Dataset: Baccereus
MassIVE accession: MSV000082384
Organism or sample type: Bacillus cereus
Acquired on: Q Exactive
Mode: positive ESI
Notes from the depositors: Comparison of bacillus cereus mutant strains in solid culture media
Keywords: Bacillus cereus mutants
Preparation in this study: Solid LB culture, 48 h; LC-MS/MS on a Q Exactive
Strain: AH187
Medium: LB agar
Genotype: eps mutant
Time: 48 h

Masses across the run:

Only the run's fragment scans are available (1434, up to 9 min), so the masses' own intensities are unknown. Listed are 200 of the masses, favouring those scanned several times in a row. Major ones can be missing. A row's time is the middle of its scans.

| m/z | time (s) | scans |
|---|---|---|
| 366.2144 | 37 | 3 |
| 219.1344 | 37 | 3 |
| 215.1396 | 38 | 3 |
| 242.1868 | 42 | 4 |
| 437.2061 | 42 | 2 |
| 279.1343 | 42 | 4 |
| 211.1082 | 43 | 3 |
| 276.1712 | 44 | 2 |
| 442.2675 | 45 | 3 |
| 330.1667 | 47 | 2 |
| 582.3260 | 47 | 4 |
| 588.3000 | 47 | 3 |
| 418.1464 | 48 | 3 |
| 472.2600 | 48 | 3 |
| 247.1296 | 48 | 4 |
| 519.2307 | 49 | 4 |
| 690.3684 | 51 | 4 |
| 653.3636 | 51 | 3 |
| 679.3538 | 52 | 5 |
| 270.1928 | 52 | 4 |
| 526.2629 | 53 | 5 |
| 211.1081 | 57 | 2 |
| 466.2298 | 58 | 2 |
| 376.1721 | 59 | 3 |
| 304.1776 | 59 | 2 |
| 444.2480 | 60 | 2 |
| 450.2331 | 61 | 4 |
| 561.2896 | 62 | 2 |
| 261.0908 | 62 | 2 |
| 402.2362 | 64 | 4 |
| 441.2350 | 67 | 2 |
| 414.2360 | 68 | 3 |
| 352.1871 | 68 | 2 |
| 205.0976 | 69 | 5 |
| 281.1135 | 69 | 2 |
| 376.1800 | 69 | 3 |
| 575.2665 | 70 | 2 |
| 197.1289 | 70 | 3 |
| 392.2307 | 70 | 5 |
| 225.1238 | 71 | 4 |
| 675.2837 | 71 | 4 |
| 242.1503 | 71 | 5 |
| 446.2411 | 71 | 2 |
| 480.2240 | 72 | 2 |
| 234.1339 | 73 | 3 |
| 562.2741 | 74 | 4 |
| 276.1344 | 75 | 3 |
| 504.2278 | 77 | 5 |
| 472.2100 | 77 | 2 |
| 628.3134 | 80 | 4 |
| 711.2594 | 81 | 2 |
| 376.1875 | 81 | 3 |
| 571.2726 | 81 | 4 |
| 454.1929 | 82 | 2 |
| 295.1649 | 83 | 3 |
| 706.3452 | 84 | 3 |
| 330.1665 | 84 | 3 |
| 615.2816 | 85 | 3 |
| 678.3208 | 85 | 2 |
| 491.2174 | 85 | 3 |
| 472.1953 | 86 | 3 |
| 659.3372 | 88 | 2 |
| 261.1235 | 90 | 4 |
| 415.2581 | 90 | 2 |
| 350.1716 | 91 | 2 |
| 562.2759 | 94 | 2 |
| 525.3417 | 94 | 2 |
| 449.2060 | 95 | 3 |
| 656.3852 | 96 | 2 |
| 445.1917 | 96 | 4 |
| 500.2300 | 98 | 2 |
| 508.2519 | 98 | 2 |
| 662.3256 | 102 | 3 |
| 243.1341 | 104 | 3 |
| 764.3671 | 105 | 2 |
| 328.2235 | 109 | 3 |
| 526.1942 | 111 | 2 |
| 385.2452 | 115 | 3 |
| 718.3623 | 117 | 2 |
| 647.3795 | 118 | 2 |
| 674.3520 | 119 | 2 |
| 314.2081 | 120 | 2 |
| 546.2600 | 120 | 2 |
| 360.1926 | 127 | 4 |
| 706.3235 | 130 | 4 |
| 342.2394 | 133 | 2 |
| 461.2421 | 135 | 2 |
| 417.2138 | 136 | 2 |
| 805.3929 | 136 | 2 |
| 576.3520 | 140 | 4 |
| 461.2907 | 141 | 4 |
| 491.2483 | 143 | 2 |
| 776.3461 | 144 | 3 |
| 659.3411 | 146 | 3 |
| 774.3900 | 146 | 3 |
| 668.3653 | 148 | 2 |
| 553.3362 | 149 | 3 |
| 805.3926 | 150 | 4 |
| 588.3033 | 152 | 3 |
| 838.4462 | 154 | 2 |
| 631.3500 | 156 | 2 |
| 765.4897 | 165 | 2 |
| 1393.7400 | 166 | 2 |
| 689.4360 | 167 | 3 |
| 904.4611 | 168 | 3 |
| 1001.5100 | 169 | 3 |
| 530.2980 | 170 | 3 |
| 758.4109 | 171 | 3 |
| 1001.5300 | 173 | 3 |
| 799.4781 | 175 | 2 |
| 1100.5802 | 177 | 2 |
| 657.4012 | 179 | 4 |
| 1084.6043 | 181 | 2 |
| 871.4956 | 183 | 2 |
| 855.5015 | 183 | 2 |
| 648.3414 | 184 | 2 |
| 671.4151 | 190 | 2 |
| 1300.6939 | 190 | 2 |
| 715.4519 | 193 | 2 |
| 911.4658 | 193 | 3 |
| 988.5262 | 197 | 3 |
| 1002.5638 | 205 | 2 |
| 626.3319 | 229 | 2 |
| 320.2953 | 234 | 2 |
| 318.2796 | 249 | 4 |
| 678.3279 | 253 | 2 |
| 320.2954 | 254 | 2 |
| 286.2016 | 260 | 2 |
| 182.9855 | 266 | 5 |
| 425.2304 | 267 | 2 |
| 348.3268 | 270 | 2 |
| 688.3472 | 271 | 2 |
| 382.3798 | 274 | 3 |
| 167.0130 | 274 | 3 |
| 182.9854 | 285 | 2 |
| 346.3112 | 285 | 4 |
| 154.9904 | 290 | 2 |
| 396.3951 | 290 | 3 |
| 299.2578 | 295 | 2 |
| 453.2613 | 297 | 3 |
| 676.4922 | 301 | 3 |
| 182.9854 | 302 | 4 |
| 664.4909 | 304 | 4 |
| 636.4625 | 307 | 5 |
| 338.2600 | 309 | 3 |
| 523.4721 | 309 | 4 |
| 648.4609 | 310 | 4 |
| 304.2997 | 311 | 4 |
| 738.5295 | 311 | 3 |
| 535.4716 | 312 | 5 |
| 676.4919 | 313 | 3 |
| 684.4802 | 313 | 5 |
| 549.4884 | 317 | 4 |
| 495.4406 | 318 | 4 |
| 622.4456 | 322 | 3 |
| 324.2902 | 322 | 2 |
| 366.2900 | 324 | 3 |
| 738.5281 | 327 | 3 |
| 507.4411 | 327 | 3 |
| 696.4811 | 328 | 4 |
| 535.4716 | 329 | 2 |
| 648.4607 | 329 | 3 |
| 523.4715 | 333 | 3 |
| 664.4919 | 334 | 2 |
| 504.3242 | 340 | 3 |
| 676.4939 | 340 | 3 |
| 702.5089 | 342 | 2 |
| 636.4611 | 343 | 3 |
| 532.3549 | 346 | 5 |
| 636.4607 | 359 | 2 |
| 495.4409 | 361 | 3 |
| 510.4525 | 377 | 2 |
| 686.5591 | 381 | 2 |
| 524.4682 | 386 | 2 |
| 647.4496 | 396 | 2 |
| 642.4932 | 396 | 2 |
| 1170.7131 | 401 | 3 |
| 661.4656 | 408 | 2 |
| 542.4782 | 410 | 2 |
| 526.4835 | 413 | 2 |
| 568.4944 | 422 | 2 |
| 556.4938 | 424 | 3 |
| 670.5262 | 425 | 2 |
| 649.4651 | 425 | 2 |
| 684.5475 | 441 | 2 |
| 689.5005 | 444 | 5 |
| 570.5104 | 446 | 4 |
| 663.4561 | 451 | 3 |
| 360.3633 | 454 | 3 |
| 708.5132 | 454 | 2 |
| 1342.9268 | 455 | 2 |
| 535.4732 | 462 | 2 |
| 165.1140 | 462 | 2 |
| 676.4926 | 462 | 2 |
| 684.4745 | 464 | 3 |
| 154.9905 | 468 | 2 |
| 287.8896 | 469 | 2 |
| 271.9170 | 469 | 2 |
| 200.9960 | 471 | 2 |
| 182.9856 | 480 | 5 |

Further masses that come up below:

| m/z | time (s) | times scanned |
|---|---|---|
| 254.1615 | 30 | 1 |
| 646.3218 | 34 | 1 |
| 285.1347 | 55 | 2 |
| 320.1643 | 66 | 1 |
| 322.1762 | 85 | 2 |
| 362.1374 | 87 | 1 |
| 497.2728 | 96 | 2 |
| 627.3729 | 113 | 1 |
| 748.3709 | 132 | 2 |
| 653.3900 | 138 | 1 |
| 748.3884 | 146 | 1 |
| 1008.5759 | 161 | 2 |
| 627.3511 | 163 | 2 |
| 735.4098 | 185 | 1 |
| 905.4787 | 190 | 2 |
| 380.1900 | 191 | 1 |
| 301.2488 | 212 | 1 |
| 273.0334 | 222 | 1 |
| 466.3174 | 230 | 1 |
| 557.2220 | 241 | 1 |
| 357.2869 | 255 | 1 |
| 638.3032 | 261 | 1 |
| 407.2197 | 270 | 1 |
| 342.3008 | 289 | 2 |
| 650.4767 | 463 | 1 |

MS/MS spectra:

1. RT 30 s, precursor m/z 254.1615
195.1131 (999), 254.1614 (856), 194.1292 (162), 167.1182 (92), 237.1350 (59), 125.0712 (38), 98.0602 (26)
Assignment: Fragments: 195.1131 C10H15N2O2+, 194.1292 C10H16N3O+, 167.1182 C9H15N2O+. [M+H]+ of C11H19N5O2; a weak lead is Verpacamide A, NC(N)=NCCCC1NC(=O)C2CCCN2C1=O or something close to it. Class: Carboxylic acids and derivatives.

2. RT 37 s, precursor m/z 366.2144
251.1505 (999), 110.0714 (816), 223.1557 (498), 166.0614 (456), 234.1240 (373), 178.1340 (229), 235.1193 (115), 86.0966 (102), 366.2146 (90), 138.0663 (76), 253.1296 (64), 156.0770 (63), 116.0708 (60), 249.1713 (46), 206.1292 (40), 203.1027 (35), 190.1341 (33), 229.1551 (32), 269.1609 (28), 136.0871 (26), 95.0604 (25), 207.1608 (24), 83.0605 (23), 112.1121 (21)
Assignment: Assigned ions: 251.1505 C12H19N4O2+, 223.1557 C11H19N4O+, 166.0614 C7H8N3O2+, 110.0714 C5H8N3+. [M+H]+ of C17H27N5O4; a weak lead is CC(C)CC(N)C(=O)NC(Cc1cnc[nH]1)C(=O)N1CCCC1C(=O)O or something close to it.
Chance of each structure for C17H27N5O4 [M+H]+:
- CC(C)CC(N)C(=O)NC(Cc1cnc[nH]1)C(=O)N1CCCC1C(=O)O 0.39
- CCC(C)C(N)C(=O)NC(Cc1cnc[nH]1)C(=O)N1CCCC1C(=O)O 0.17
- not listed 0.44

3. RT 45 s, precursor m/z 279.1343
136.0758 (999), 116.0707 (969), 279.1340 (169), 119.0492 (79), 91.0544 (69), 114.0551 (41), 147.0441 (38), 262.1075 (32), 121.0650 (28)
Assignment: Fragments: 147.0441 C9H7O2+, 136.0758 C8H10NO+, 119.0492 C8H7O+, 116.0707 C5H10NO2+, 114.0551 C5H8NO2+, 91.0544 C7H7+. Level 2: tyrosyl-proline | C14H18N2O4 | [M+H]+ | NC(Cc1ccc(O)cc1)C(=O)N1CCCC1C(=O)O. Belongs to Carboxylic acids and derivatives.

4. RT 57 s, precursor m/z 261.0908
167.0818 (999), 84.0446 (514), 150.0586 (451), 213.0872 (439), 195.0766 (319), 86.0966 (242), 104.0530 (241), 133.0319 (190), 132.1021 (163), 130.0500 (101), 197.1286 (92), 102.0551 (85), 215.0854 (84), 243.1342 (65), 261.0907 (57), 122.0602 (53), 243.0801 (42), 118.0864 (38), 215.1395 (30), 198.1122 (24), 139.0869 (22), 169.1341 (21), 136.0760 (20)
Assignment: Peaks explained: 213.0872 C9H13N2O4+, 167.0818 C8H11N2O2+, 150.0586 C5H12NO2S+, 84.0446 C4H6NO+. [M+H]+ of PyroGlu-Met (C10H16N2O4S); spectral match. CSCCC(NC(=O)C1CCC(=O)N1)C(=O)O. (Carboxylic acids and derivatives)

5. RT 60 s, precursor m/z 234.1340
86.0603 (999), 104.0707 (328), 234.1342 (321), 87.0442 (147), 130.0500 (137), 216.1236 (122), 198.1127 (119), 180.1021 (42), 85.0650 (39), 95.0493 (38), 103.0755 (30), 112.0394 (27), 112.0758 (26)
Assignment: Assigned product ions: 130.0500 C5H8NO3+, 104.0707 C4H10NO2+, 87.0442 C4H7O2+, 86.0603 C4H8NO+. [M+H]+ of Hopantenic acid (C10H19NO5); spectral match. CC(C)(CO)C(O)C(=O)NCCCC(=O)O

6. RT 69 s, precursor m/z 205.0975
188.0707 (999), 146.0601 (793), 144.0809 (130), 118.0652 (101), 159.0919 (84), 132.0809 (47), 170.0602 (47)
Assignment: Fragments: 188.0707 C11H10NO2+, 146.0601 C9H8NO+, 144.0809 C10H10N+, 118.0652 C8H8N+. [M+H]+, C11H12N2O2, NC(Cc1c[nH]c2ccccc12)C(=O)O, Tryptophan [level 2] Alternative with the same formula: O=C(O)CNCc1c[nH]c2ccccc12.

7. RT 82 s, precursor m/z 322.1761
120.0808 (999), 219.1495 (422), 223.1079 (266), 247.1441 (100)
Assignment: Peaks explained: 219.1495 C13H19N2O+, 120.0808 C8H10N+. [M+H]+ of C16H23N3O4; probably Val-Phe-Gly, CC(C)C(N)C(=O)NC(Cc1ccccc1)C(=O)NCC(=O)O or a near isomer. Class: Polypeptides.

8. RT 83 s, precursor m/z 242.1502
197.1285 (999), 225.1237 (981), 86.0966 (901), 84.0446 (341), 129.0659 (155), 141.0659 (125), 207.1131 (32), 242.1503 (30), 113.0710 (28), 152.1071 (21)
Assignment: Assigned product ions: 225.1237 C11H17N2O3+, 197.1285 C10H17N2O2+, 86.0966 C5H12N+, 84.0446 C4H6NO+. [M+H]+ of C11H19N3O3; a weak lead is CC(C)CC1NC(=O)C(CCC(N)=O)NC1=O or something close to it. Class: Carboxylic acids and derivatives.

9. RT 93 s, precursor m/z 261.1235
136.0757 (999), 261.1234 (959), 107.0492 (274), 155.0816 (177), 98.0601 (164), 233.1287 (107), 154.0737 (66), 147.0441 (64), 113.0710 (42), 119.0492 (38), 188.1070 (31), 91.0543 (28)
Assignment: Fragment formulas: 155.0816 C7H11N2O2+, 136.0757 C8H10NO+, 107.0492 C7H7O+. [M+H]+ of cyclo(tyrosyl-prolyl) (C14H16N2O3); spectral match. O=C1C(Cc2ccc(O)cc2)N=C(O)C2CCCN12. (Organic acids and derivatives / Carboxylic acids and derivatives)

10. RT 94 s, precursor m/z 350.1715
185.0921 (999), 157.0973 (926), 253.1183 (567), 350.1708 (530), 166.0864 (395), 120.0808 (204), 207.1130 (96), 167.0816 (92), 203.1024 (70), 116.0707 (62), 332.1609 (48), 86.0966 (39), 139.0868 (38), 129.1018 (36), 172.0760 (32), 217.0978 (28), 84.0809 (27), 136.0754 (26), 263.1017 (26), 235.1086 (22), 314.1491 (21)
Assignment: Peaks explained: 253.1183 C12H17N2O4+, 207.1130 C11H15N2O2+, 185.0921 C8H13N2O3+, 166.0864 C9H12NO2+, 157.0973 C7H13N2O2+, 120.0808 C8H10N+. [M+H]+ of C17H23N3O5; probably Pro-Ser-Phe, O=C(O)C(Cc1ccccc1)NC(=O)C(CO)NC(=O)C1CCCN1 or a near isomer.

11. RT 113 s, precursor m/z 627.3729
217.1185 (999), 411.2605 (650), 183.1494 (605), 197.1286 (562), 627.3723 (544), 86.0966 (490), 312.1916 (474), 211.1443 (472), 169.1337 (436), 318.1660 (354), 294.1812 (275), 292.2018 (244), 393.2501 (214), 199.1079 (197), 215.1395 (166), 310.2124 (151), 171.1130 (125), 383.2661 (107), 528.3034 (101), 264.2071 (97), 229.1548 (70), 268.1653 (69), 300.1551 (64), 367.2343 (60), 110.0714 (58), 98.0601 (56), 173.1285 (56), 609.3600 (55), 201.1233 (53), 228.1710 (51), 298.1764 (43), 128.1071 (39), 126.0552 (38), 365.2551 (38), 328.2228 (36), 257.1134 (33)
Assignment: Fragments: 312.1916 C15H26N3O4+, 217.1185 C9H17N2O4+, 211.1443 C11H19N2O2+, 197.1286 C10H17N2O2+, 183.1494 C10H19N2O+, 86.0966 C5H12N+. [M+H]+ of C29H50N6O9; a weak lead is CCC(C)C(NC(=O)C1CCCN1C(=O)C(N)C(C)C)C(=O)NC(C(=O)N1CCCC1C(=O)NC(C(=O)O)C(C)O)C(C)O or something close to it. Class: Polypeptides.
Chance of each structure for C29H50N6O9 [M+H]+:
- CCC(C)C(NC(=O)C1CCCN1C(=O)C(N)C(C)C)C(=O)NC(C(=O)N1CCCC1C(=O)NC(C(=O)O)C(C)O)C(C)O 0.26
- CC(C)CC(NC(=O)C1CCCN1C(=O)C(N)C(C)C)C(=O)NC(C(=O)N1CCCC1C(=O)NC(C(=O)O)C(C)O)C(C)O (in silico) 0.06
- not listed 0.68

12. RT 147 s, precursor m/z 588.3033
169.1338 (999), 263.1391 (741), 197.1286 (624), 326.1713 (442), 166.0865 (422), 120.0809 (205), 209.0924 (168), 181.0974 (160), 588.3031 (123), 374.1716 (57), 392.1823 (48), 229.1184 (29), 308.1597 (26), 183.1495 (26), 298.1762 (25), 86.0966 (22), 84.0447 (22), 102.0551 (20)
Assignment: Peaks explained: 263.1391 C14H19N2O3+, 197.1286 C10H17N2O2+, 169.1338 C9H17N2O+. [M+H]+ of C29H41N5O8; probably CC(C)C(NC(=O)C1CCCN1)C(=O)NC(CCC(=O)O)C(=O)N1CCCC1C(=O)NC(Cc1ccccc1)C(=O)O or a near isomer. Class: Polypeptides.

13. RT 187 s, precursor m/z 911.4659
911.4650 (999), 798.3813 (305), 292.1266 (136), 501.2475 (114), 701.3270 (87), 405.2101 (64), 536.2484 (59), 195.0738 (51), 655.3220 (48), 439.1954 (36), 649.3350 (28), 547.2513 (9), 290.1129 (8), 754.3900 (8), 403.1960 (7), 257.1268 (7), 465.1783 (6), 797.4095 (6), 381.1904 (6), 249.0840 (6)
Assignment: [M+Na]+ of C46H64N8O10; a weak lead is CCC(C)C(NC(=O)C1CCCN1C(=O)CNC(=O)C1CCCN1C(=O)C(Cc1ccccc1)NC(=O)C1CCCN1C(=O)C(Cc1ccc(O)cc1)NC(=O)C(N)C(C)C)C(=O)O or something close to it. Class: Carboxylic acids and derivatives.

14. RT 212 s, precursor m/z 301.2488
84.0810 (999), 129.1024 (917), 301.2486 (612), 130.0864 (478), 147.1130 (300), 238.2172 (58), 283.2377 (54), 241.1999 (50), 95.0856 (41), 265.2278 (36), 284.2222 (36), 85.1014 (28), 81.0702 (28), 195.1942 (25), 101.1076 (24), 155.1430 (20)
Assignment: Assigned product ions: 147.1130 C6H15N2O2+, 130.0864 C6H12NO2+, 129.1024 C6H13N2O+, 84.0810 C5H10N+. Tentatively Lys-C10:0, CCCCCCCCCC(=O)NC(CCCCN)C(=O)O (C16H32N2O3, [M+H]+). Class: Carboxylic acids and derivatives.
Chance of each structure for C16H32N2O3 [M+H]+:
- Lys-C10:0, CCCCCCCCCC(=O)NC(CCCCN)C(=O)O 0.65
- not listed 0.35

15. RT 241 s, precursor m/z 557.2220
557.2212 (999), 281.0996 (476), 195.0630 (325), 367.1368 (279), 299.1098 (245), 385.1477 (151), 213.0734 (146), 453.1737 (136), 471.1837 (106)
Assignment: Assigned ions: 385.1477 C16H26NaO9+, 367.1368 C16H24NaO8+, 299.1098 C12H20NaO7+, 281.0996 C12H18NaO6+, 213.0734 C8H14NaO5+, 195.0630 C8H12NaO4+. [M+Na]+ of C24H38O13, probably CC(O)CC(=O)OC(C)CC(=O)OC(C)CC(=O)OC(C)CC(=O)OC(C)CC(=O)OC(C)CC(=O)O.
Chance of each structure for C24H38O13 [M+Na]+:
- CC(O)CC(=O)OC(C)CC(=O)OC(C)CC(=O)OC(C)CC(=O)OC(C)CC(=O)OC(C)CC(=O)O 0.79
- not listed 0.21

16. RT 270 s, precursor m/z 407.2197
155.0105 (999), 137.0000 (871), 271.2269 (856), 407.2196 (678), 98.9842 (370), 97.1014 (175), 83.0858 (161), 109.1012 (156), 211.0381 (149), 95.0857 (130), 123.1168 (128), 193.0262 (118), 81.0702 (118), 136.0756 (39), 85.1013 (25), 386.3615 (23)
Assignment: Fragments: 271.2269 C16H31O3+, 155.0105 C3H8O5P+, 137.0000 C3H6O4P+. A weak lead: LPG 13:0, C19H39O9P, [M+H-2H2O]+.

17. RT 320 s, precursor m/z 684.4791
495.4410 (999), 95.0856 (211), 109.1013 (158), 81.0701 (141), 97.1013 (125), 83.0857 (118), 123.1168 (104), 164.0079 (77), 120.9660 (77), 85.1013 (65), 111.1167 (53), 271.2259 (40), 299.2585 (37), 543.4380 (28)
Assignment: Peaks explained: 495.4410 C31H59O4+, 109.1013 C8H13+, 95.0856 C7H11+. Level 3: PG 28:0 | C34H67O10P | [M+NH4]+.

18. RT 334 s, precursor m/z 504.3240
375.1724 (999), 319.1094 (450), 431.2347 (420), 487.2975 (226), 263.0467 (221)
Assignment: Fragments: 375.1724 C21H28O4P+, 319.1094 C17H20O4P+. Tentatively CC(C)(C)c1cc2c(c(C(C)(C)C)c1)OP(=O)(O)Oc1c(cc(C(C)(C)C)cc1C(C)(C)C)C2 (C29H43O4P, [M+NH4]+).
Chance of each structure for C29H43O4P [M+NH4]+:
- CC(C)(C)c1cc2c(c(C(C)(C)C)c1)OP(=O)(O)Oc1c(cc(C(C)(C)C)cc1C(C)(C)C)C2 0.63
- not listed 0.37

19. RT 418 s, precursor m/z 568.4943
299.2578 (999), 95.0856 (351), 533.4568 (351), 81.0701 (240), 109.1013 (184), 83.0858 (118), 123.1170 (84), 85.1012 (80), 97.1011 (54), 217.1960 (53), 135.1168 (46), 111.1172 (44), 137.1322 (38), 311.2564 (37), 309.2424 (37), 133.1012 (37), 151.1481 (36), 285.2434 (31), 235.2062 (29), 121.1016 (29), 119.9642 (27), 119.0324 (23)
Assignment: Fragments: 299.2578 C18H35O3+, 95.0856 C7H11+. [M+NH4]+ of DG 15:0_16:2, C34H62O5 (rule-based lipid annotation).

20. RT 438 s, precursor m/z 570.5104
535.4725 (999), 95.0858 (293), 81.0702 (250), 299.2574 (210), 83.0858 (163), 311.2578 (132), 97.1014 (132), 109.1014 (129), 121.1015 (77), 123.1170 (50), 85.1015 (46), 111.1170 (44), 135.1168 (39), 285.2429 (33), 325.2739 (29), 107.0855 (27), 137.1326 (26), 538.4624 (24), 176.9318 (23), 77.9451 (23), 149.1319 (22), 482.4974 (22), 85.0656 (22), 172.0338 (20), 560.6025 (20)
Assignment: Fragment formulas: 535.4725 C34H63O4+, 95.0858 C7H11+. Level 3: DG 15:0_16:1 | C34H64O5 | [M+NH4]+.

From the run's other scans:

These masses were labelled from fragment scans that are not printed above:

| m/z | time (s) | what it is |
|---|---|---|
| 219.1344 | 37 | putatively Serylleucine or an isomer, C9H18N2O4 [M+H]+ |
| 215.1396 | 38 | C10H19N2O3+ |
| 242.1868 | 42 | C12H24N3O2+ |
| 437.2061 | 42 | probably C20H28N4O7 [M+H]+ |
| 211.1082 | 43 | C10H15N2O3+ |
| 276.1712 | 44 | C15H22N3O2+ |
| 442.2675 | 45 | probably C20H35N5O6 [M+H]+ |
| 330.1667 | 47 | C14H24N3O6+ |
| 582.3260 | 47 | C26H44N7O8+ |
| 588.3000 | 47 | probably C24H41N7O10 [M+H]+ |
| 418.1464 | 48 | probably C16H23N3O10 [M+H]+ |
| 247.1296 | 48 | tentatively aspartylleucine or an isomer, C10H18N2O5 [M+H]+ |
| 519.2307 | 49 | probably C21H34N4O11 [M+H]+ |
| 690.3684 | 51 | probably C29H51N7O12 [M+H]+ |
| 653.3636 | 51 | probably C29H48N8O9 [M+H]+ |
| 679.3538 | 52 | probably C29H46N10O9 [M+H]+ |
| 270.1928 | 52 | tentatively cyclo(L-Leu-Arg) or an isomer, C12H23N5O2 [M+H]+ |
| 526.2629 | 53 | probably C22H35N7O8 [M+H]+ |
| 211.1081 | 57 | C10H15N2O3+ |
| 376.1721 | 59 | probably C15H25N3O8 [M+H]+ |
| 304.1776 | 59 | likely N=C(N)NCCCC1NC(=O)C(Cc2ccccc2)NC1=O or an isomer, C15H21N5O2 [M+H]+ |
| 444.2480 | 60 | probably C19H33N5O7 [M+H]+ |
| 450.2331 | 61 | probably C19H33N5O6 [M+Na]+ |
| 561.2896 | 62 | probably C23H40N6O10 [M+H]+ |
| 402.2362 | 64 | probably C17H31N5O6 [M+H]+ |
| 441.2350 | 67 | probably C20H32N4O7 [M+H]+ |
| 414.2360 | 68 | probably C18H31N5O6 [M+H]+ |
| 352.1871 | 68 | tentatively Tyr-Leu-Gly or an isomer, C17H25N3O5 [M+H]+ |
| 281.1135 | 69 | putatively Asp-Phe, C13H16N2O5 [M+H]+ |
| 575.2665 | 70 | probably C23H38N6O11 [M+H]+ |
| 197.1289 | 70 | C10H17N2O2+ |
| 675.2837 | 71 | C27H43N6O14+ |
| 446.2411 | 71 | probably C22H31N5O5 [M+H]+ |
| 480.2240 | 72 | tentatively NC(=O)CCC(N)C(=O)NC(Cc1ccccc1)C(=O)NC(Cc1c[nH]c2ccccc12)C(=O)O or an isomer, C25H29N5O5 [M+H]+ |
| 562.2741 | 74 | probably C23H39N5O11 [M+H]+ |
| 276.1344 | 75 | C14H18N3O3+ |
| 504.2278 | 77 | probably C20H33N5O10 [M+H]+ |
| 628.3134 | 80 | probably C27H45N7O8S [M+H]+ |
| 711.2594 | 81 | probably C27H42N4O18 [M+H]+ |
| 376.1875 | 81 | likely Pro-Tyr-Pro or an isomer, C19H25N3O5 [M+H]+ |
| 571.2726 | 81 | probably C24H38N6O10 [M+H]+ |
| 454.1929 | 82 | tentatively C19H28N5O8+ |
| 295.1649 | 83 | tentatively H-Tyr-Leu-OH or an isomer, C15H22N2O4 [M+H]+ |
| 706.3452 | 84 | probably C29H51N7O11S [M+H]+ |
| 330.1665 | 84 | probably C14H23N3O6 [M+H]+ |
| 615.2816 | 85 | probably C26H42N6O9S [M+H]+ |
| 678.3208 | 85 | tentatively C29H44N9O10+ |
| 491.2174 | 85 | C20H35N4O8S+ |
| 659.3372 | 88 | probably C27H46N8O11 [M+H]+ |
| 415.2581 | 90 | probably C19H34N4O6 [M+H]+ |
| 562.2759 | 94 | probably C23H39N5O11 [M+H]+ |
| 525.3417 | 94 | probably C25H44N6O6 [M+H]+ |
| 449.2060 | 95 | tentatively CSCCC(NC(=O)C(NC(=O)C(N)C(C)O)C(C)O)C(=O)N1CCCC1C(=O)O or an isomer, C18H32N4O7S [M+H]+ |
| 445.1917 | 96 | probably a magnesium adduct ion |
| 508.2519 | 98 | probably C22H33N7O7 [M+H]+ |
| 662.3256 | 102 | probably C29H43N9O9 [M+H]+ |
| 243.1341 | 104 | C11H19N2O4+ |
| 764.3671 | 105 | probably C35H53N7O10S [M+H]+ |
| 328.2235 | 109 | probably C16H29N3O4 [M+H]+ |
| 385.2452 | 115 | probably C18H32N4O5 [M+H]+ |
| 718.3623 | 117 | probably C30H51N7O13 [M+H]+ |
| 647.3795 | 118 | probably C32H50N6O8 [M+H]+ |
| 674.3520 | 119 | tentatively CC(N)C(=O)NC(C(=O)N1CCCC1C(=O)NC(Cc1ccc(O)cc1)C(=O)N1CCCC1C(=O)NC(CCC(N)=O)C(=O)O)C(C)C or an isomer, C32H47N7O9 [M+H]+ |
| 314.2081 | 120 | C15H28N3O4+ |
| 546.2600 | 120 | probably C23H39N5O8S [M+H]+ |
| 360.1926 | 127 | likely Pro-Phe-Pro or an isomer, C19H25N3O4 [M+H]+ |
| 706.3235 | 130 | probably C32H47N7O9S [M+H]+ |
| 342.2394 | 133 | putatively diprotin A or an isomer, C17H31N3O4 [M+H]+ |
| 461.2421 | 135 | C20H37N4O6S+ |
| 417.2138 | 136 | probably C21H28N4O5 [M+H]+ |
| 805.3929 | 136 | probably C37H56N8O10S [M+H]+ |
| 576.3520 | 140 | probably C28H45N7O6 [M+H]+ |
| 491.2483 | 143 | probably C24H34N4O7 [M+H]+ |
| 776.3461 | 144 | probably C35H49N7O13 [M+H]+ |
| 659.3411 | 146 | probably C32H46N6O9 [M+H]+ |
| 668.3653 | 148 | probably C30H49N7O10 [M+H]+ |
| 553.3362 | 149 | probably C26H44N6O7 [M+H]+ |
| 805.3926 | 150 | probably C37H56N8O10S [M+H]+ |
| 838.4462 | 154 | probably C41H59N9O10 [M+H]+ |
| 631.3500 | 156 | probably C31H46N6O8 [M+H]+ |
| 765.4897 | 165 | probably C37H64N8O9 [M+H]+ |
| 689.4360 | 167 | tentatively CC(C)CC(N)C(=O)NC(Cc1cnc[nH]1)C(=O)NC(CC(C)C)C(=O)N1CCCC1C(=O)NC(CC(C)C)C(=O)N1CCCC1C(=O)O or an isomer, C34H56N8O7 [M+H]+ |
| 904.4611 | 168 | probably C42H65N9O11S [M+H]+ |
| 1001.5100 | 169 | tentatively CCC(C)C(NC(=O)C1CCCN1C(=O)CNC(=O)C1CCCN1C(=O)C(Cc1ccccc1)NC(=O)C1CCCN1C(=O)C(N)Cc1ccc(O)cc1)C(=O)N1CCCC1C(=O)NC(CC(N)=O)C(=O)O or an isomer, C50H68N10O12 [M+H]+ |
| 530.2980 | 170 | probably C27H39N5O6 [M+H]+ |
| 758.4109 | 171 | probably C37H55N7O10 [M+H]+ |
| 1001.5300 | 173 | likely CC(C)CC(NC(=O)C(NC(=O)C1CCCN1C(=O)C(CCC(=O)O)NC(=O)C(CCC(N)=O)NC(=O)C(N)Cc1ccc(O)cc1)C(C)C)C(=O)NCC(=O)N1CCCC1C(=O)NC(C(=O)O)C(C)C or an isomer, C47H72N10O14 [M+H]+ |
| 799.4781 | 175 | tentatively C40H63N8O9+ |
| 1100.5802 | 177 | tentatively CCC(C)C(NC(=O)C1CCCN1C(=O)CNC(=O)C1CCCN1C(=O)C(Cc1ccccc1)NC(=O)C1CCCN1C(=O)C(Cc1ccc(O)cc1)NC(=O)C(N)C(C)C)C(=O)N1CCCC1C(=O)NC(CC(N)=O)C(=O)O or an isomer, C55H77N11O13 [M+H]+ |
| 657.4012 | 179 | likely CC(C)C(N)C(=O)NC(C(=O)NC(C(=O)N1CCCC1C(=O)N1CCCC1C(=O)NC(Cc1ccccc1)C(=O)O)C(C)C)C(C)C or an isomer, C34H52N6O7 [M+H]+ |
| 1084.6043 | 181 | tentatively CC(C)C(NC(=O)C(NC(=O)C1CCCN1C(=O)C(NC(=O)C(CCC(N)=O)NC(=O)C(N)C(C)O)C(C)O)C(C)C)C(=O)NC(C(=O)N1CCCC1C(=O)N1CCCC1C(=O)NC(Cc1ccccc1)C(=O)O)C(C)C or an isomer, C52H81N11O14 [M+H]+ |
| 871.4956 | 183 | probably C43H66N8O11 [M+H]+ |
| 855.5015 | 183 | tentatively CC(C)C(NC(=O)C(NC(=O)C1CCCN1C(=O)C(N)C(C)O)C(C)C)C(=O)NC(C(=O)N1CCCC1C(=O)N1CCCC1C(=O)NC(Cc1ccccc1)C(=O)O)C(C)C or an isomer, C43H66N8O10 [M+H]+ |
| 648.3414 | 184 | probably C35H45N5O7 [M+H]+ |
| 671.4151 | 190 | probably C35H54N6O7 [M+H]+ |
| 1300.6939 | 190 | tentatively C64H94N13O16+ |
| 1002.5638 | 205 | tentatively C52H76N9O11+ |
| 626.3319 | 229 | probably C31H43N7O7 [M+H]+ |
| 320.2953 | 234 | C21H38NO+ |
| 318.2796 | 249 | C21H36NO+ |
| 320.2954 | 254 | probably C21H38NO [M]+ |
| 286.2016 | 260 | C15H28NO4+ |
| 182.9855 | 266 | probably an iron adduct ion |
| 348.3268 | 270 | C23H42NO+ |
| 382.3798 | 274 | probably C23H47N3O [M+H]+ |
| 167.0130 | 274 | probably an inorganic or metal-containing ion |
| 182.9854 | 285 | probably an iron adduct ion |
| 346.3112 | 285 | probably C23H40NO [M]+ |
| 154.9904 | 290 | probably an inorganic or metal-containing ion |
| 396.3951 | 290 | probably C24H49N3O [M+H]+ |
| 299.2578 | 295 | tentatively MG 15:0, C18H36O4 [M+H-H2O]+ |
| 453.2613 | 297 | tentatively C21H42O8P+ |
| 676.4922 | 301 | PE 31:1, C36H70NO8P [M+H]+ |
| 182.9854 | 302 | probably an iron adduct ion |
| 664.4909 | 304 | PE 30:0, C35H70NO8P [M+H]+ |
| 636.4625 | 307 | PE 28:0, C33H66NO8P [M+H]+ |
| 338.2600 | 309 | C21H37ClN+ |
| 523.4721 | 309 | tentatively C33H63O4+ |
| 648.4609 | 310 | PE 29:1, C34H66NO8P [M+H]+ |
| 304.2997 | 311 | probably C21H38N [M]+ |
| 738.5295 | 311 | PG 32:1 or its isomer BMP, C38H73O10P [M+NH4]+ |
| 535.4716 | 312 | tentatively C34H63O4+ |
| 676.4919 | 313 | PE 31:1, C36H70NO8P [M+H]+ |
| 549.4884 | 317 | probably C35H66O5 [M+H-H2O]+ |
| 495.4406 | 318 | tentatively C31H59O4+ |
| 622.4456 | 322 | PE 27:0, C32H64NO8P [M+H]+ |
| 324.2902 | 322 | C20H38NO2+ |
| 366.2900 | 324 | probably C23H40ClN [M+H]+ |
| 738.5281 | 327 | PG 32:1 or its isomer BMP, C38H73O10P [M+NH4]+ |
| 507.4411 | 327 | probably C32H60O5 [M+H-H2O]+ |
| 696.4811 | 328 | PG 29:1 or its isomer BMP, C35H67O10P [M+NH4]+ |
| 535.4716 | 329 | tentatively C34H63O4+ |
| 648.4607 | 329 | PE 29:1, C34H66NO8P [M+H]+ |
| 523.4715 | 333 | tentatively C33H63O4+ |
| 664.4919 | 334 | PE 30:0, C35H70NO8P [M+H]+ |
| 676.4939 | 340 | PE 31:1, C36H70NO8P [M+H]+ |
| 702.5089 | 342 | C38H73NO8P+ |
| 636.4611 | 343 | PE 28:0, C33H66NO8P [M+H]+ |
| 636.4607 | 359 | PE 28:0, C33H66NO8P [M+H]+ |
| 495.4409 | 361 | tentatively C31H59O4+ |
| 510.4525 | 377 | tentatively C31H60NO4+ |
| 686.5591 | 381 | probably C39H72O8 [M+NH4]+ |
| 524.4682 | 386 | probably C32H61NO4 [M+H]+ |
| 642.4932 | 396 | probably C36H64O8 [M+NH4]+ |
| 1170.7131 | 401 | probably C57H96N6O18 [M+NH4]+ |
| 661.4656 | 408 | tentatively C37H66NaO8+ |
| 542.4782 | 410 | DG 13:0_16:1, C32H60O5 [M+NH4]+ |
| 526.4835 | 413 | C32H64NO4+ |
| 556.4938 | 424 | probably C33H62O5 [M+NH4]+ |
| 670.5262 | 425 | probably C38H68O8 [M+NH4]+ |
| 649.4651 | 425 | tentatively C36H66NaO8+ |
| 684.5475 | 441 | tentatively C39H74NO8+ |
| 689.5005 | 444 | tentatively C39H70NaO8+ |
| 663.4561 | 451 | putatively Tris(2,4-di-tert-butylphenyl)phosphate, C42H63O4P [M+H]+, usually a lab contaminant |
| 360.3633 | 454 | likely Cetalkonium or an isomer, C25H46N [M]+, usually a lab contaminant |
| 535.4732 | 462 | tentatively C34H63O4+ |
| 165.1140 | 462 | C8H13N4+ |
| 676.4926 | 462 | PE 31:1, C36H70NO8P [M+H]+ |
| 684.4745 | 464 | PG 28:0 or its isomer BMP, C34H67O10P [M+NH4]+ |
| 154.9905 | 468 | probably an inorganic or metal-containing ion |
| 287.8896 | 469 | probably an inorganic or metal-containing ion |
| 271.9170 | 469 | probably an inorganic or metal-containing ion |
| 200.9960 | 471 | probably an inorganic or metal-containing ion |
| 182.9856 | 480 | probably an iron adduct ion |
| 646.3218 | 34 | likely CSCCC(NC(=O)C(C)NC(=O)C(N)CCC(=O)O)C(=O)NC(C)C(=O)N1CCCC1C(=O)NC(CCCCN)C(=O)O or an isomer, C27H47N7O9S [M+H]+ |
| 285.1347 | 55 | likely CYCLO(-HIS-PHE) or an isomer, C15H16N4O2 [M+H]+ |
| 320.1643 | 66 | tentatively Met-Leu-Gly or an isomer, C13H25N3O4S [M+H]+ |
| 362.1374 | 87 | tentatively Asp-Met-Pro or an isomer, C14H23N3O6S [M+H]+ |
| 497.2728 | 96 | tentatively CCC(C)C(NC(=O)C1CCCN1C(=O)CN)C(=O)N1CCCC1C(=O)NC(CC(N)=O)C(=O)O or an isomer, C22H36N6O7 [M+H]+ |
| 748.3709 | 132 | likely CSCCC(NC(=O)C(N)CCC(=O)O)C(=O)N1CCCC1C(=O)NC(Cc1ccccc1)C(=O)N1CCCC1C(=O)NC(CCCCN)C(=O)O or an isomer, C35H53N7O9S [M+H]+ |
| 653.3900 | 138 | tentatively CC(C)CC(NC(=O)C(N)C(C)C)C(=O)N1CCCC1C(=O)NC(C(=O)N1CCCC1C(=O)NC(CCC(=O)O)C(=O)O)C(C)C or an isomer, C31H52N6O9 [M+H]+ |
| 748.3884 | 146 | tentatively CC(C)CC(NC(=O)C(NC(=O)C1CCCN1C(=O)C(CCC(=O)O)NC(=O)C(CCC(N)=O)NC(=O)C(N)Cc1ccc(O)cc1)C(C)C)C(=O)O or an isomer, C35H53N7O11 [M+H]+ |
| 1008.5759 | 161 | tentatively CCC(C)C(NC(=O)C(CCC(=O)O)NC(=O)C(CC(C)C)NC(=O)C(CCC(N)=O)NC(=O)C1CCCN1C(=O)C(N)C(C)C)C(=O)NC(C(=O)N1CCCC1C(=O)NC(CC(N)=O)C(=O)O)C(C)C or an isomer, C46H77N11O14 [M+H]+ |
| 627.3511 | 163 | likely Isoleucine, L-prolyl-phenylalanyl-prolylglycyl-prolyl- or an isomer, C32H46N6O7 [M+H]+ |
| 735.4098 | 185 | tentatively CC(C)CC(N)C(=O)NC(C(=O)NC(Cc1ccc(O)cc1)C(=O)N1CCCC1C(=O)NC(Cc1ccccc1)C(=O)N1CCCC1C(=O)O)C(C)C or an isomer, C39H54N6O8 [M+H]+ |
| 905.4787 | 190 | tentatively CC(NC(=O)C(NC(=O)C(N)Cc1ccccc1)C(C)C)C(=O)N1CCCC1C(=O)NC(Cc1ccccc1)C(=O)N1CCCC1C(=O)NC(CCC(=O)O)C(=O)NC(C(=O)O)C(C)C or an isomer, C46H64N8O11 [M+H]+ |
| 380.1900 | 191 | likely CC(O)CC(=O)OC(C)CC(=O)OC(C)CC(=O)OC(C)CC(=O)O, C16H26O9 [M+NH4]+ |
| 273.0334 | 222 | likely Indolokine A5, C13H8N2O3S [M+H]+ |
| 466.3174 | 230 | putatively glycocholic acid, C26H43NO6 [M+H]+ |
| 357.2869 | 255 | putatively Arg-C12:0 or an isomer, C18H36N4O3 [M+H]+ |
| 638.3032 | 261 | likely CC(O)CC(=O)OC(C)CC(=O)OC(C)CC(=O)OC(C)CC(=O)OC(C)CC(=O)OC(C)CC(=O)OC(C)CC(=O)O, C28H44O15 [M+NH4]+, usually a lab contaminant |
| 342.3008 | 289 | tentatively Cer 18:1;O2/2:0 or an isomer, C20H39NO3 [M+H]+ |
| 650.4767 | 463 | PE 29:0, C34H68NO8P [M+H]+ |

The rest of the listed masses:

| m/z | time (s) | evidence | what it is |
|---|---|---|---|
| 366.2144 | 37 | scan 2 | tentatively CC(C)CC(N)C(=O)NC(Cc1cnc[nH]1)C(=O)N1CCCC1C(=O)O or an isomer, C17H27N5O4 [M+H]+ |
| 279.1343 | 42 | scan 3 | putatively tyrosyl-proline, C14H18N2O4 [M+H]+ |
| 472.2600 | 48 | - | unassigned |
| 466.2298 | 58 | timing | probably [M+Na]+ of the molecule that gives 444.2480 (C19H33N5O7) |
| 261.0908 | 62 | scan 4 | putatively PyroGlu-Met, C10H16N2O4S [M+H]+ |
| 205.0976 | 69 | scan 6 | putatively Tryptophan or an isomer, C11H12N2O2 [M+H]+ |
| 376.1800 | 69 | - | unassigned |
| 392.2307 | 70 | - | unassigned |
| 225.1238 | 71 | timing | probably [M+H-NH3]+ of the molecule that gives 242.1503 (tentatively CC(C)CC1NC(=O)C(CCC(N)=O)NC1=O or an isomer) |
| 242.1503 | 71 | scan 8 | tentatively CC(C)CC1NC(=O)C(CCC(N)=O)NC1=O or an isomer, C11H19N3O3 [M+H]+ |
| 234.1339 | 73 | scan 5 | putatively Hopantenic acid, C10H19NO5 [M+H]+ |
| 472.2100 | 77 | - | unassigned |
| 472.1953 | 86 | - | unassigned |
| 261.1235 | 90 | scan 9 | putatively cyclo(tyrosyl-prolyl), C14H16N2O3 [M+H]+ |
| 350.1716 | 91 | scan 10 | likely Pro-Ser-Phe or an isomer, C17H23N3O5 [M+H]+ |
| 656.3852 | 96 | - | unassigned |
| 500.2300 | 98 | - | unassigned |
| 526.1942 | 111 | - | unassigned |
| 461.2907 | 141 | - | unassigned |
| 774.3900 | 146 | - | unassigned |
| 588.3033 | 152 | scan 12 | likely CC(C)C(NC(=O)C1CCCN1)C(=O)NC(CCC(=O)O)C(=O)N1CCCC1C(=O)NC(Cc1ccccc1)C(=O)O or an isomer, C29H41N5O8 [M+H]+ |
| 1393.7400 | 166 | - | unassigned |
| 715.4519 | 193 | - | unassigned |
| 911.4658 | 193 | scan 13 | tentatively CCC(C)C(NC(=O)C1CCCN1C(=O)CNC(=O)C1CCCN1C(=O)C(Cc1ccccc1)NC(=O)C1CCCN1C(=O)C(Cc1ccc(O)cc1)NC(=O)C(N)C(C)C)C(=O)O or an isomer, C46H64N8O10 [M+Na]+ |
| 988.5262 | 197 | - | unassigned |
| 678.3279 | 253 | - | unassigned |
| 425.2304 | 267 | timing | probably [M+H-H2O]+ of the molecule that gives 407.2197 (tentatively LPG 13:0), often an added standard |
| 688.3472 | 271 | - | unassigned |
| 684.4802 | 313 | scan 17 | PG 28:0 or its isomer BMP, C34H67O10P [M+NH4]+ |
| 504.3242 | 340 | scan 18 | tentatively CC(C)(C)c1cc2c(c(C(C)(C)C)c1)OP(=O)(O)Oc1c(cc(C(C)(C)C)cc1C(C)(C)C)C2, C29H43O4P [M+NH4]+, usually a lab contaminant |
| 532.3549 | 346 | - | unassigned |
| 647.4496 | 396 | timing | probably [M+Na]+ of the molecule that gives 642.4932 (C36H64O8) |
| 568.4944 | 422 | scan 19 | DG 15:0_16:2, C34H62O5 [M+NH4]+ |
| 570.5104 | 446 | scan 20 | DG 15:0_16:1, C34H64O5 [M+NH4]+ |
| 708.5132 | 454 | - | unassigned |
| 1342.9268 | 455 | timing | probably [2M+NH4]+ of the molecule that gives 663.4561 (putatively Tris(2,4-di-tert-butylphenyl)phosphate), usually a lab contaminant |
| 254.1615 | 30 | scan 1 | tentatively Verpacamide A or an isomer, C11H19N5O2 [M+H]+ |
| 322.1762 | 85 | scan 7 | likely Val-Phe-Gly or an isomer, C16H23N3O4 [M+H]+ |
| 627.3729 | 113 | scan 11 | tentatively CCC(C)C(NC(=O)C1CCCN1C(=O)C(N)C(C)C)C(=O)NC(C(=O)N1CCCC1C(=O)NC(C(=O)O)C(C)O)C(C)O or an isomer, C29H50N6O9 [M+H]+ |
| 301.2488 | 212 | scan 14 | tentatively Lys-C10:0, C16H32N2O3 [M+H]+ |
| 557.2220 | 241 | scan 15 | likely CC(O)CC(=O)OC(C)CC(=O)OC(C)CC(=O)OC(C)CC(=O)OC(C)CC(=O)OC(C)CC(=O)O, C24H38O13 [M+Na]+, usually a lab contaminant |
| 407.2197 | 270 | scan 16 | tentatively LPG 13:0, C19H39O9P [M+H-2H2O]+, often an added standard |

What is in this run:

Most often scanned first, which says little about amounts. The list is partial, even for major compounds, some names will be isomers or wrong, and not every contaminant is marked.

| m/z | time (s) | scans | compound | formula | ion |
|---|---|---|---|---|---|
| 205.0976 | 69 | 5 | putatively Tryptophan or an isomer | C11H12N2O2 | [M+H]+ |
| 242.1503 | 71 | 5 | tentatively CC(C)CC1NC(=O)C(CCC(N)=O)NC1=O or an isomer | C11H19N3O3 | [M+H]+ |
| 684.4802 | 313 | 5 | PG 28:0 or its isomer BMP | C34H67O10P | [M+NH4]+ |
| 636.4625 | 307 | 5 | PE 28:0 | C33H66NO8P | [M+H]+ |
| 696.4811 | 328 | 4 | PG 29:1 or its isomer BMP | C35H67O10P | [M+NH4]+ |
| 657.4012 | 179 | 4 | likely CC(C)C(N)C(=O)NC(C(=O)NC(C(=O)N1CCCC1C(=O)N1CCCC1C(=O)NC(Cc1ccccc1)C(=O)O)C(C)C)C(C)C or an isomer | C34H52N6O7 | [M+H]+ |
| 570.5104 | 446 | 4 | DG 15:0_16:1 | C34H64O5 | [M+NH4]+ |
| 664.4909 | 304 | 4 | PE 30:0 | C35H70NO8P | [M+H]+ |
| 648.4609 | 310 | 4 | PE 29:1 | C34H66NO8P | [M+H]+ |
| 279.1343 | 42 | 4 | putatively tyrosyl-proline | C14H18N2O4 | [M+H]+ |
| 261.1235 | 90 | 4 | putatively cyclo(tyrosyl-prolyl) | C14H16N2O3 | [M+H]+ |
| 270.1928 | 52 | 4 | tentatively cyclo(L-Leu-Arg) or an isomer | C12H23N5O2 | [M+H]+ |
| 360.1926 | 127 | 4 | likely Pro-Phe-Pro or an isomer | C19H25N3O4 | [M+H]+ |
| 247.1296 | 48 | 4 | tentatively aspartylleucine or an isomer | C10H18N2O5 | [M+H]+ |
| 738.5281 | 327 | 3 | PG 32:1 or its isomer BMP | C38H73O10P | [M+NH4]+ |
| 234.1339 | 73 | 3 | putatively Hopantenic acid | C10H19NO5 | [M+H]+ |
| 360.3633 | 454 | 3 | likely Cetalkonium or an isomer, usually a lab contaminant | C25H46N | [M]+ |
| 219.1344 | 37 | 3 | putatively Serylleucine or an isomer | C9H18N2O4 | [M+H]+ |
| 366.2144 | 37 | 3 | tentatively CC(C)CC(N)C(=O)NC(Cc1cnc[nH]1)C(=O)N1CCCC1C(=O)O or an isomer | C17H27N5O4 | [M+H]+ |
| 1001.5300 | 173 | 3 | likely CC(C)CC(NC(=O)C(NC(=O)C1CCCN1C(=O)C(CCC(=O)O)NC(=O)C(CCC(N)=O)NC(=O)C(N)Cc1ccc(O)cc1)C(C)C)C(=O)NCC(=O)N1CCCC1C(=O)NC(C(=O)O)C(C)C or an isomer | C47H72N10O14 | [M+H]+ |
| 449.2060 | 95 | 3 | tentatively CSCCC(NC(=O)C(NC(=O)C(N)C(C)O)C(C)O)C(=O)N1CCCC1C(=O)O or an isomer | C18H32N4O7S | [M+H]+ |
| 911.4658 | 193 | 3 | tentatively CCC(C)C(NC(=O)C1CCCN1C(=O)CNC(=O)C1CCCN1C(=O)C(Cc1ccccc1)NC(=O)C1CCCN1C(=O)C(Cc1ccc(O)cc1)NC(=O)C(N)C(C)C)C(=O)O or an isomer | C46H64N8O10 | [M+Na]+ |
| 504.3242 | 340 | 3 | tentatively CC(C)(C)c1cc2c(c(C(C)(C)C)c1)OP(=O)(O)Oc1c(cc(C(C)(C)C)cc1C(C)(C)C)C2, usually a lab contaminant | C29H43O4P | [M+NH4]+ |
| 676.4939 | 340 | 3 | PE 31:1 | C36H70NO8P | [M+H]+ |
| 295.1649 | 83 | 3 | tentatively H-Tyr-Leu-OH or an isomer | C15H22N2O4 | [M+H]+ |
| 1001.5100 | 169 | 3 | tentatively CCC(C)C(NC(=O)C1CCCN1C(=O)CNC(=O)C1CCCN1C(=O)C(Cc1ccccc1)NC(=O)C1CCCN1C(=O)C(N)Cc1ccc(O)cc1)C(=O)N1CCCC1C(=O)NC(CC(N)=O)C(=O)O or an isomer | C50H68N10O12 | [M+H]+ |
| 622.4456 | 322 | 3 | PE 27:0 | C32H64NO8P | [M+H]+ |
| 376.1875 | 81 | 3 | likely Pro-Tyr-Pro or an isomer | C19H25N3O5 | [M+H]+ |
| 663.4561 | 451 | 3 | putatively Tris(2,4-di-tert-butylphenyl)phosphate, usually a lab contaminant | C42H63O4P | [M+H]+ |
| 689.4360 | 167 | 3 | tentatively CC(C)CC(N)C(=O)NC(Cc1cnc[nH]1)C(=O)NC(CC(C)C)C(=O)N1CCCC1C(=O)NC(CC(C)C)C(=O)N1CCCC1C(=O)O or an isomer | C34H56N8O7 | [M+H]+ |
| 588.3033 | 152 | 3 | likely CC(C)C(NC(=O)C1CCCN1)C(=O)NC(CCC(=O)O)C(=O)N1CCCC1C(=O)NC(Cc1ccccc1)C(=O)O or an isomer | C29H41N5O8 | [M+H]+ |
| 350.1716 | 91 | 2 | likely Pro-Ser-Phe or an isomer | C17H23N3O5 | [M+H]+ |
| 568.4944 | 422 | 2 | DG 15:0_16:2 | C34H62O5 | [M+NH4]+ |
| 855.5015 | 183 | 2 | tentatively CC(C)C(NC(=O)C(NC(=O)C1CCCN1C(=O)C(N)C(C)O)C(C)C)C(=O)NC(C(=O)N1CCCC1C(=O)N1CCCC1C(=O)NC(Cc1ccccc1)C(=O)O)C(C)C or an isomer | C43H66N8O10 | [M+H]+ |
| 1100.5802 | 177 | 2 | tentatively CCC(C)C(NC(=O)C1CCCN1C(=O)CNC(=O)C1CCCN1C(=O)C(Cc1ccccc1)NC(=O)C1CCCN1C(=O)C(Cc1ccc(O)cc1)NC(=O)C(N)C(C)C)C(=O)N1CCCC1C(=O)NC(CC(N)=O)C(=O)O or an isomer | C55H77N11O13 | [M+H]+ |
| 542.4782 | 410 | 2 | DG 13:0_16:1 | C32H60O5 | [M+NH4]+ |
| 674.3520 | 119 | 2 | tentatively CC(N)C(=O)NC(C(=O)N1CCCC1C(=O)NC(Cc1ccc(O)cc1)C(=O)N1CCCC1C(=O)NC(CCC(N)=O)C(=O)O)C(C)C or an isomer | C32H47N7O9 | [M+H]+ |
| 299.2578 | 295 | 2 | tentatively MG 15:0 | C18H36O4 | [M+H-H2O]+ |
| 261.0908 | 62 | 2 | putatively PyroGlu-Met | C10H16N2O4S | [M+H]+ |
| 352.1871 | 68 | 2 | tentatively Tyr-Leu-Gly or an isomer | C17H25N3O5 | [M+H]+ |
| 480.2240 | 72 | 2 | tentatively NC(=O)CCC(N)C(=O)NC(Cc1ccccc1)C(=O)NC(Cc1c[nH]c2ccccc12)C(=O)O or an isomer | C25H29N5O5 | [M+H]+ |
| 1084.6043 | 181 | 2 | tentatively CC(C)C(NC(=O)C(NC(=O)C1CCCN1C(=O)C(NC(=O)C(CCC(N)=O)NC(=O)C(N)C(C)O)C(C)O)C(C)C)C(=O)NC(C(=O)N1CCCC1C(=O)N1CCCC1C(=O)NC(Cc1ccccc1)C(=O)O)C(C)C or an isomer | C52H81N11O14 | [M+H]+ |
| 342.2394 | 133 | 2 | putatively diprotin A or an isomer | C17H31N3O4 | [M+H]+ |
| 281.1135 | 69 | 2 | putatively Asp-Phe | C13H16N2O5 | [M+H]+ |
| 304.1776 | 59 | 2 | likely N=C(N)NCCCC1NC(=O)C(Cc2ccccc2)NC1=O or an isomer | C15H21N5O2 | [M+H]+ |
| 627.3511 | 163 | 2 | likely Isoleucine, L-prolyl-phenylalanyl-prolylglycyl-prolyl- or an isomer | C32H46N6O7 | [M+H]+ |
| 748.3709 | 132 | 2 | likely CSCCC(NC(=O)C(N)CCC(=O)O)C(=O)N1CCCC1C(=O)NC(Cc1ccccc1)C(=O)N1CCCC1C(=O)NC(CCCCN)C(=O)O or an isomer | C35H53N7O9S | [M+H]+ |
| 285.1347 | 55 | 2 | likely CYCLO(-HIS-PHE) or an isomer | C15H16N4O2 | [M+H]+ |
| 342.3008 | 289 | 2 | tentatively Cer 18:1;O2/2:0 or an isomer | C20H39NO3 | [M+H]+ |
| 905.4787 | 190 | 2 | tentatively CC(NC(=O)C(NC(=O)C(N)Cc1ccccc1)C(C)C)C(=O)N1CCCC1C(=O)NC(Cc1ccccc1)C(=O)N1CCCC1C(=O)NC(CCC(=O)O)C(=O)NC(C(=O)O)C(C)C or an isomer | C46H64N8O11 | [M+H]+ |
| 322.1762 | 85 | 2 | likely Val-Phe-Gly or an isomer | C16H23N3O4 | [M+H]+ |
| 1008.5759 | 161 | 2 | tentatively CCC(C)C(NC(=O)C(CCC(=O)O)NC(=O)C(CC(C)C)NC(=O)C(CCC(N)=O)NC(=O)C1CCCN1C(=O)C(N)C(C)C)C(=O)NC(C(=O)N1CCCC1C(=O)NC(CC(N)=O)C(=O)O)C(C)C or an isomer | C46H77N11O14 | [M+H]+ |
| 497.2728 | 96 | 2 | tentatively CCC(C)C(NC(=O)C1CCCN1C(=O)CN)C(=O)N1CCCC1C(=O)NC(CC(N)=O)C(=O)O or an isomer | C22H36N6O7 | [M+H]+ |
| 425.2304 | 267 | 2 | tentatively LPG 13:0, often an added standard | C19H39O9P | probably [M+H-H2O]+ |
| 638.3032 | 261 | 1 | likely CC(O)CC(=O)OC(C)CC(=O)OC(C)CC(=O)OC(C)CC(=O)OC(C)CC(=O)OC(C)CC(=O)OC(C)CC(=O)O, usually a lab contaminant | C28H44O15 | [M+NH4]+ |
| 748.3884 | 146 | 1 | tentatively CC(C)CC(NC(=O)C(NC(=O)C1CCCN1C(=O)C(CCC(=O)O)NC(=O)C(CCC(N)=O)NC(=O)C(N)Cc1ccc(O)cc1)C(C)C)C(=O)O or an isomer | C35H53N7O11 | [M+H]+ |
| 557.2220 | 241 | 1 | likely CC(O)CC(=O)OC(C)CC(=O)OC(C)CC(=O)OC(C)CC(=O)OC(C)CC(=O)OC(C)CC(=O)O, usually a lab contaminant | C24H38O13 | [M+Na]+ |
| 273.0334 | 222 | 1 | likely Indolokine A5 | C13H8N2O3S | [M+H]+ |
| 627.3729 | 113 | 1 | tentatively CCC(C)C(NC(=O)C1CCCN1C(=O)C(N)C(C)C)C(=O)NC(C(=O)N1CCCC1C(=O)NC(C(=O)O)C(C)O)C(C)O or an isomer | C29H50N6O9 | [M+H]+ |
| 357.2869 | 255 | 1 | putatively Arg-C12:0 or an isomer | C18H36N4O3 | [M+H]+ |
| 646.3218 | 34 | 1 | likely CSCCC(NC(=O)C(C)NC(=O)C(N)CCC(=O)O)C(=O)NC(C)C(=O)N1CCCC1C(=O)NC(CCCCN)C(=O)O or an isomer | C27H47N7O9S | [M+H]+ |
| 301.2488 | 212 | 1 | tentatively Lys-C10:0 | C16H32N2O3 | [M+H]+ |
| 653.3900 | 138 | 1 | tentatively CC(C)CC(NC(=O)C(N)C(C)C)C(=O)N1CCCC1C(=O)NC(C(=O)N1CCCC1C(=O)NC(CCC(=O)O)C(=O)O)C(C)C or an isomer | C31H52N6O9 | [M+H]+ |
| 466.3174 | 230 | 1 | putatively glycocholic acid | C26H43NO6 | [M+H]+ |
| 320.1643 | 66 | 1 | tentatively Met-Leu-Gly or an isomer | C13H25N3O4S | [M+H]+ |
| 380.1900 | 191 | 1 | likely CC(O)CC(=O)OC(C)CC(=O)OC(C)CC(=O)OC(C)CC(=O)O | C16H26O9 | [M+NH4]+ |
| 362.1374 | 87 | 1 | tentatively Asp-Met-Pro or an isomer | C14H23N3O6S | [M+H]+ |
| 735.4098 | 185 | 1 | tentatively CC(C)CC(N)C(=O)NC(C(=O)NC(Cc1ccc(O)cc1)C(=O)N1CCCC1C(=O)NC(Cc1ccccc1)C(=O)N1CCCC1C(=O)O)C(C)C or an isomer | C39H54N6O8 | [M+H]+ |
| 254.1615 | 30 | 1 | tentatively Verpacamide A or an isomer | C11H19N5O2 | [M+H]+ |
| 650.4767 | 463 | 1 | PE 29:0 | C34H68NO8P | [M+H]+ |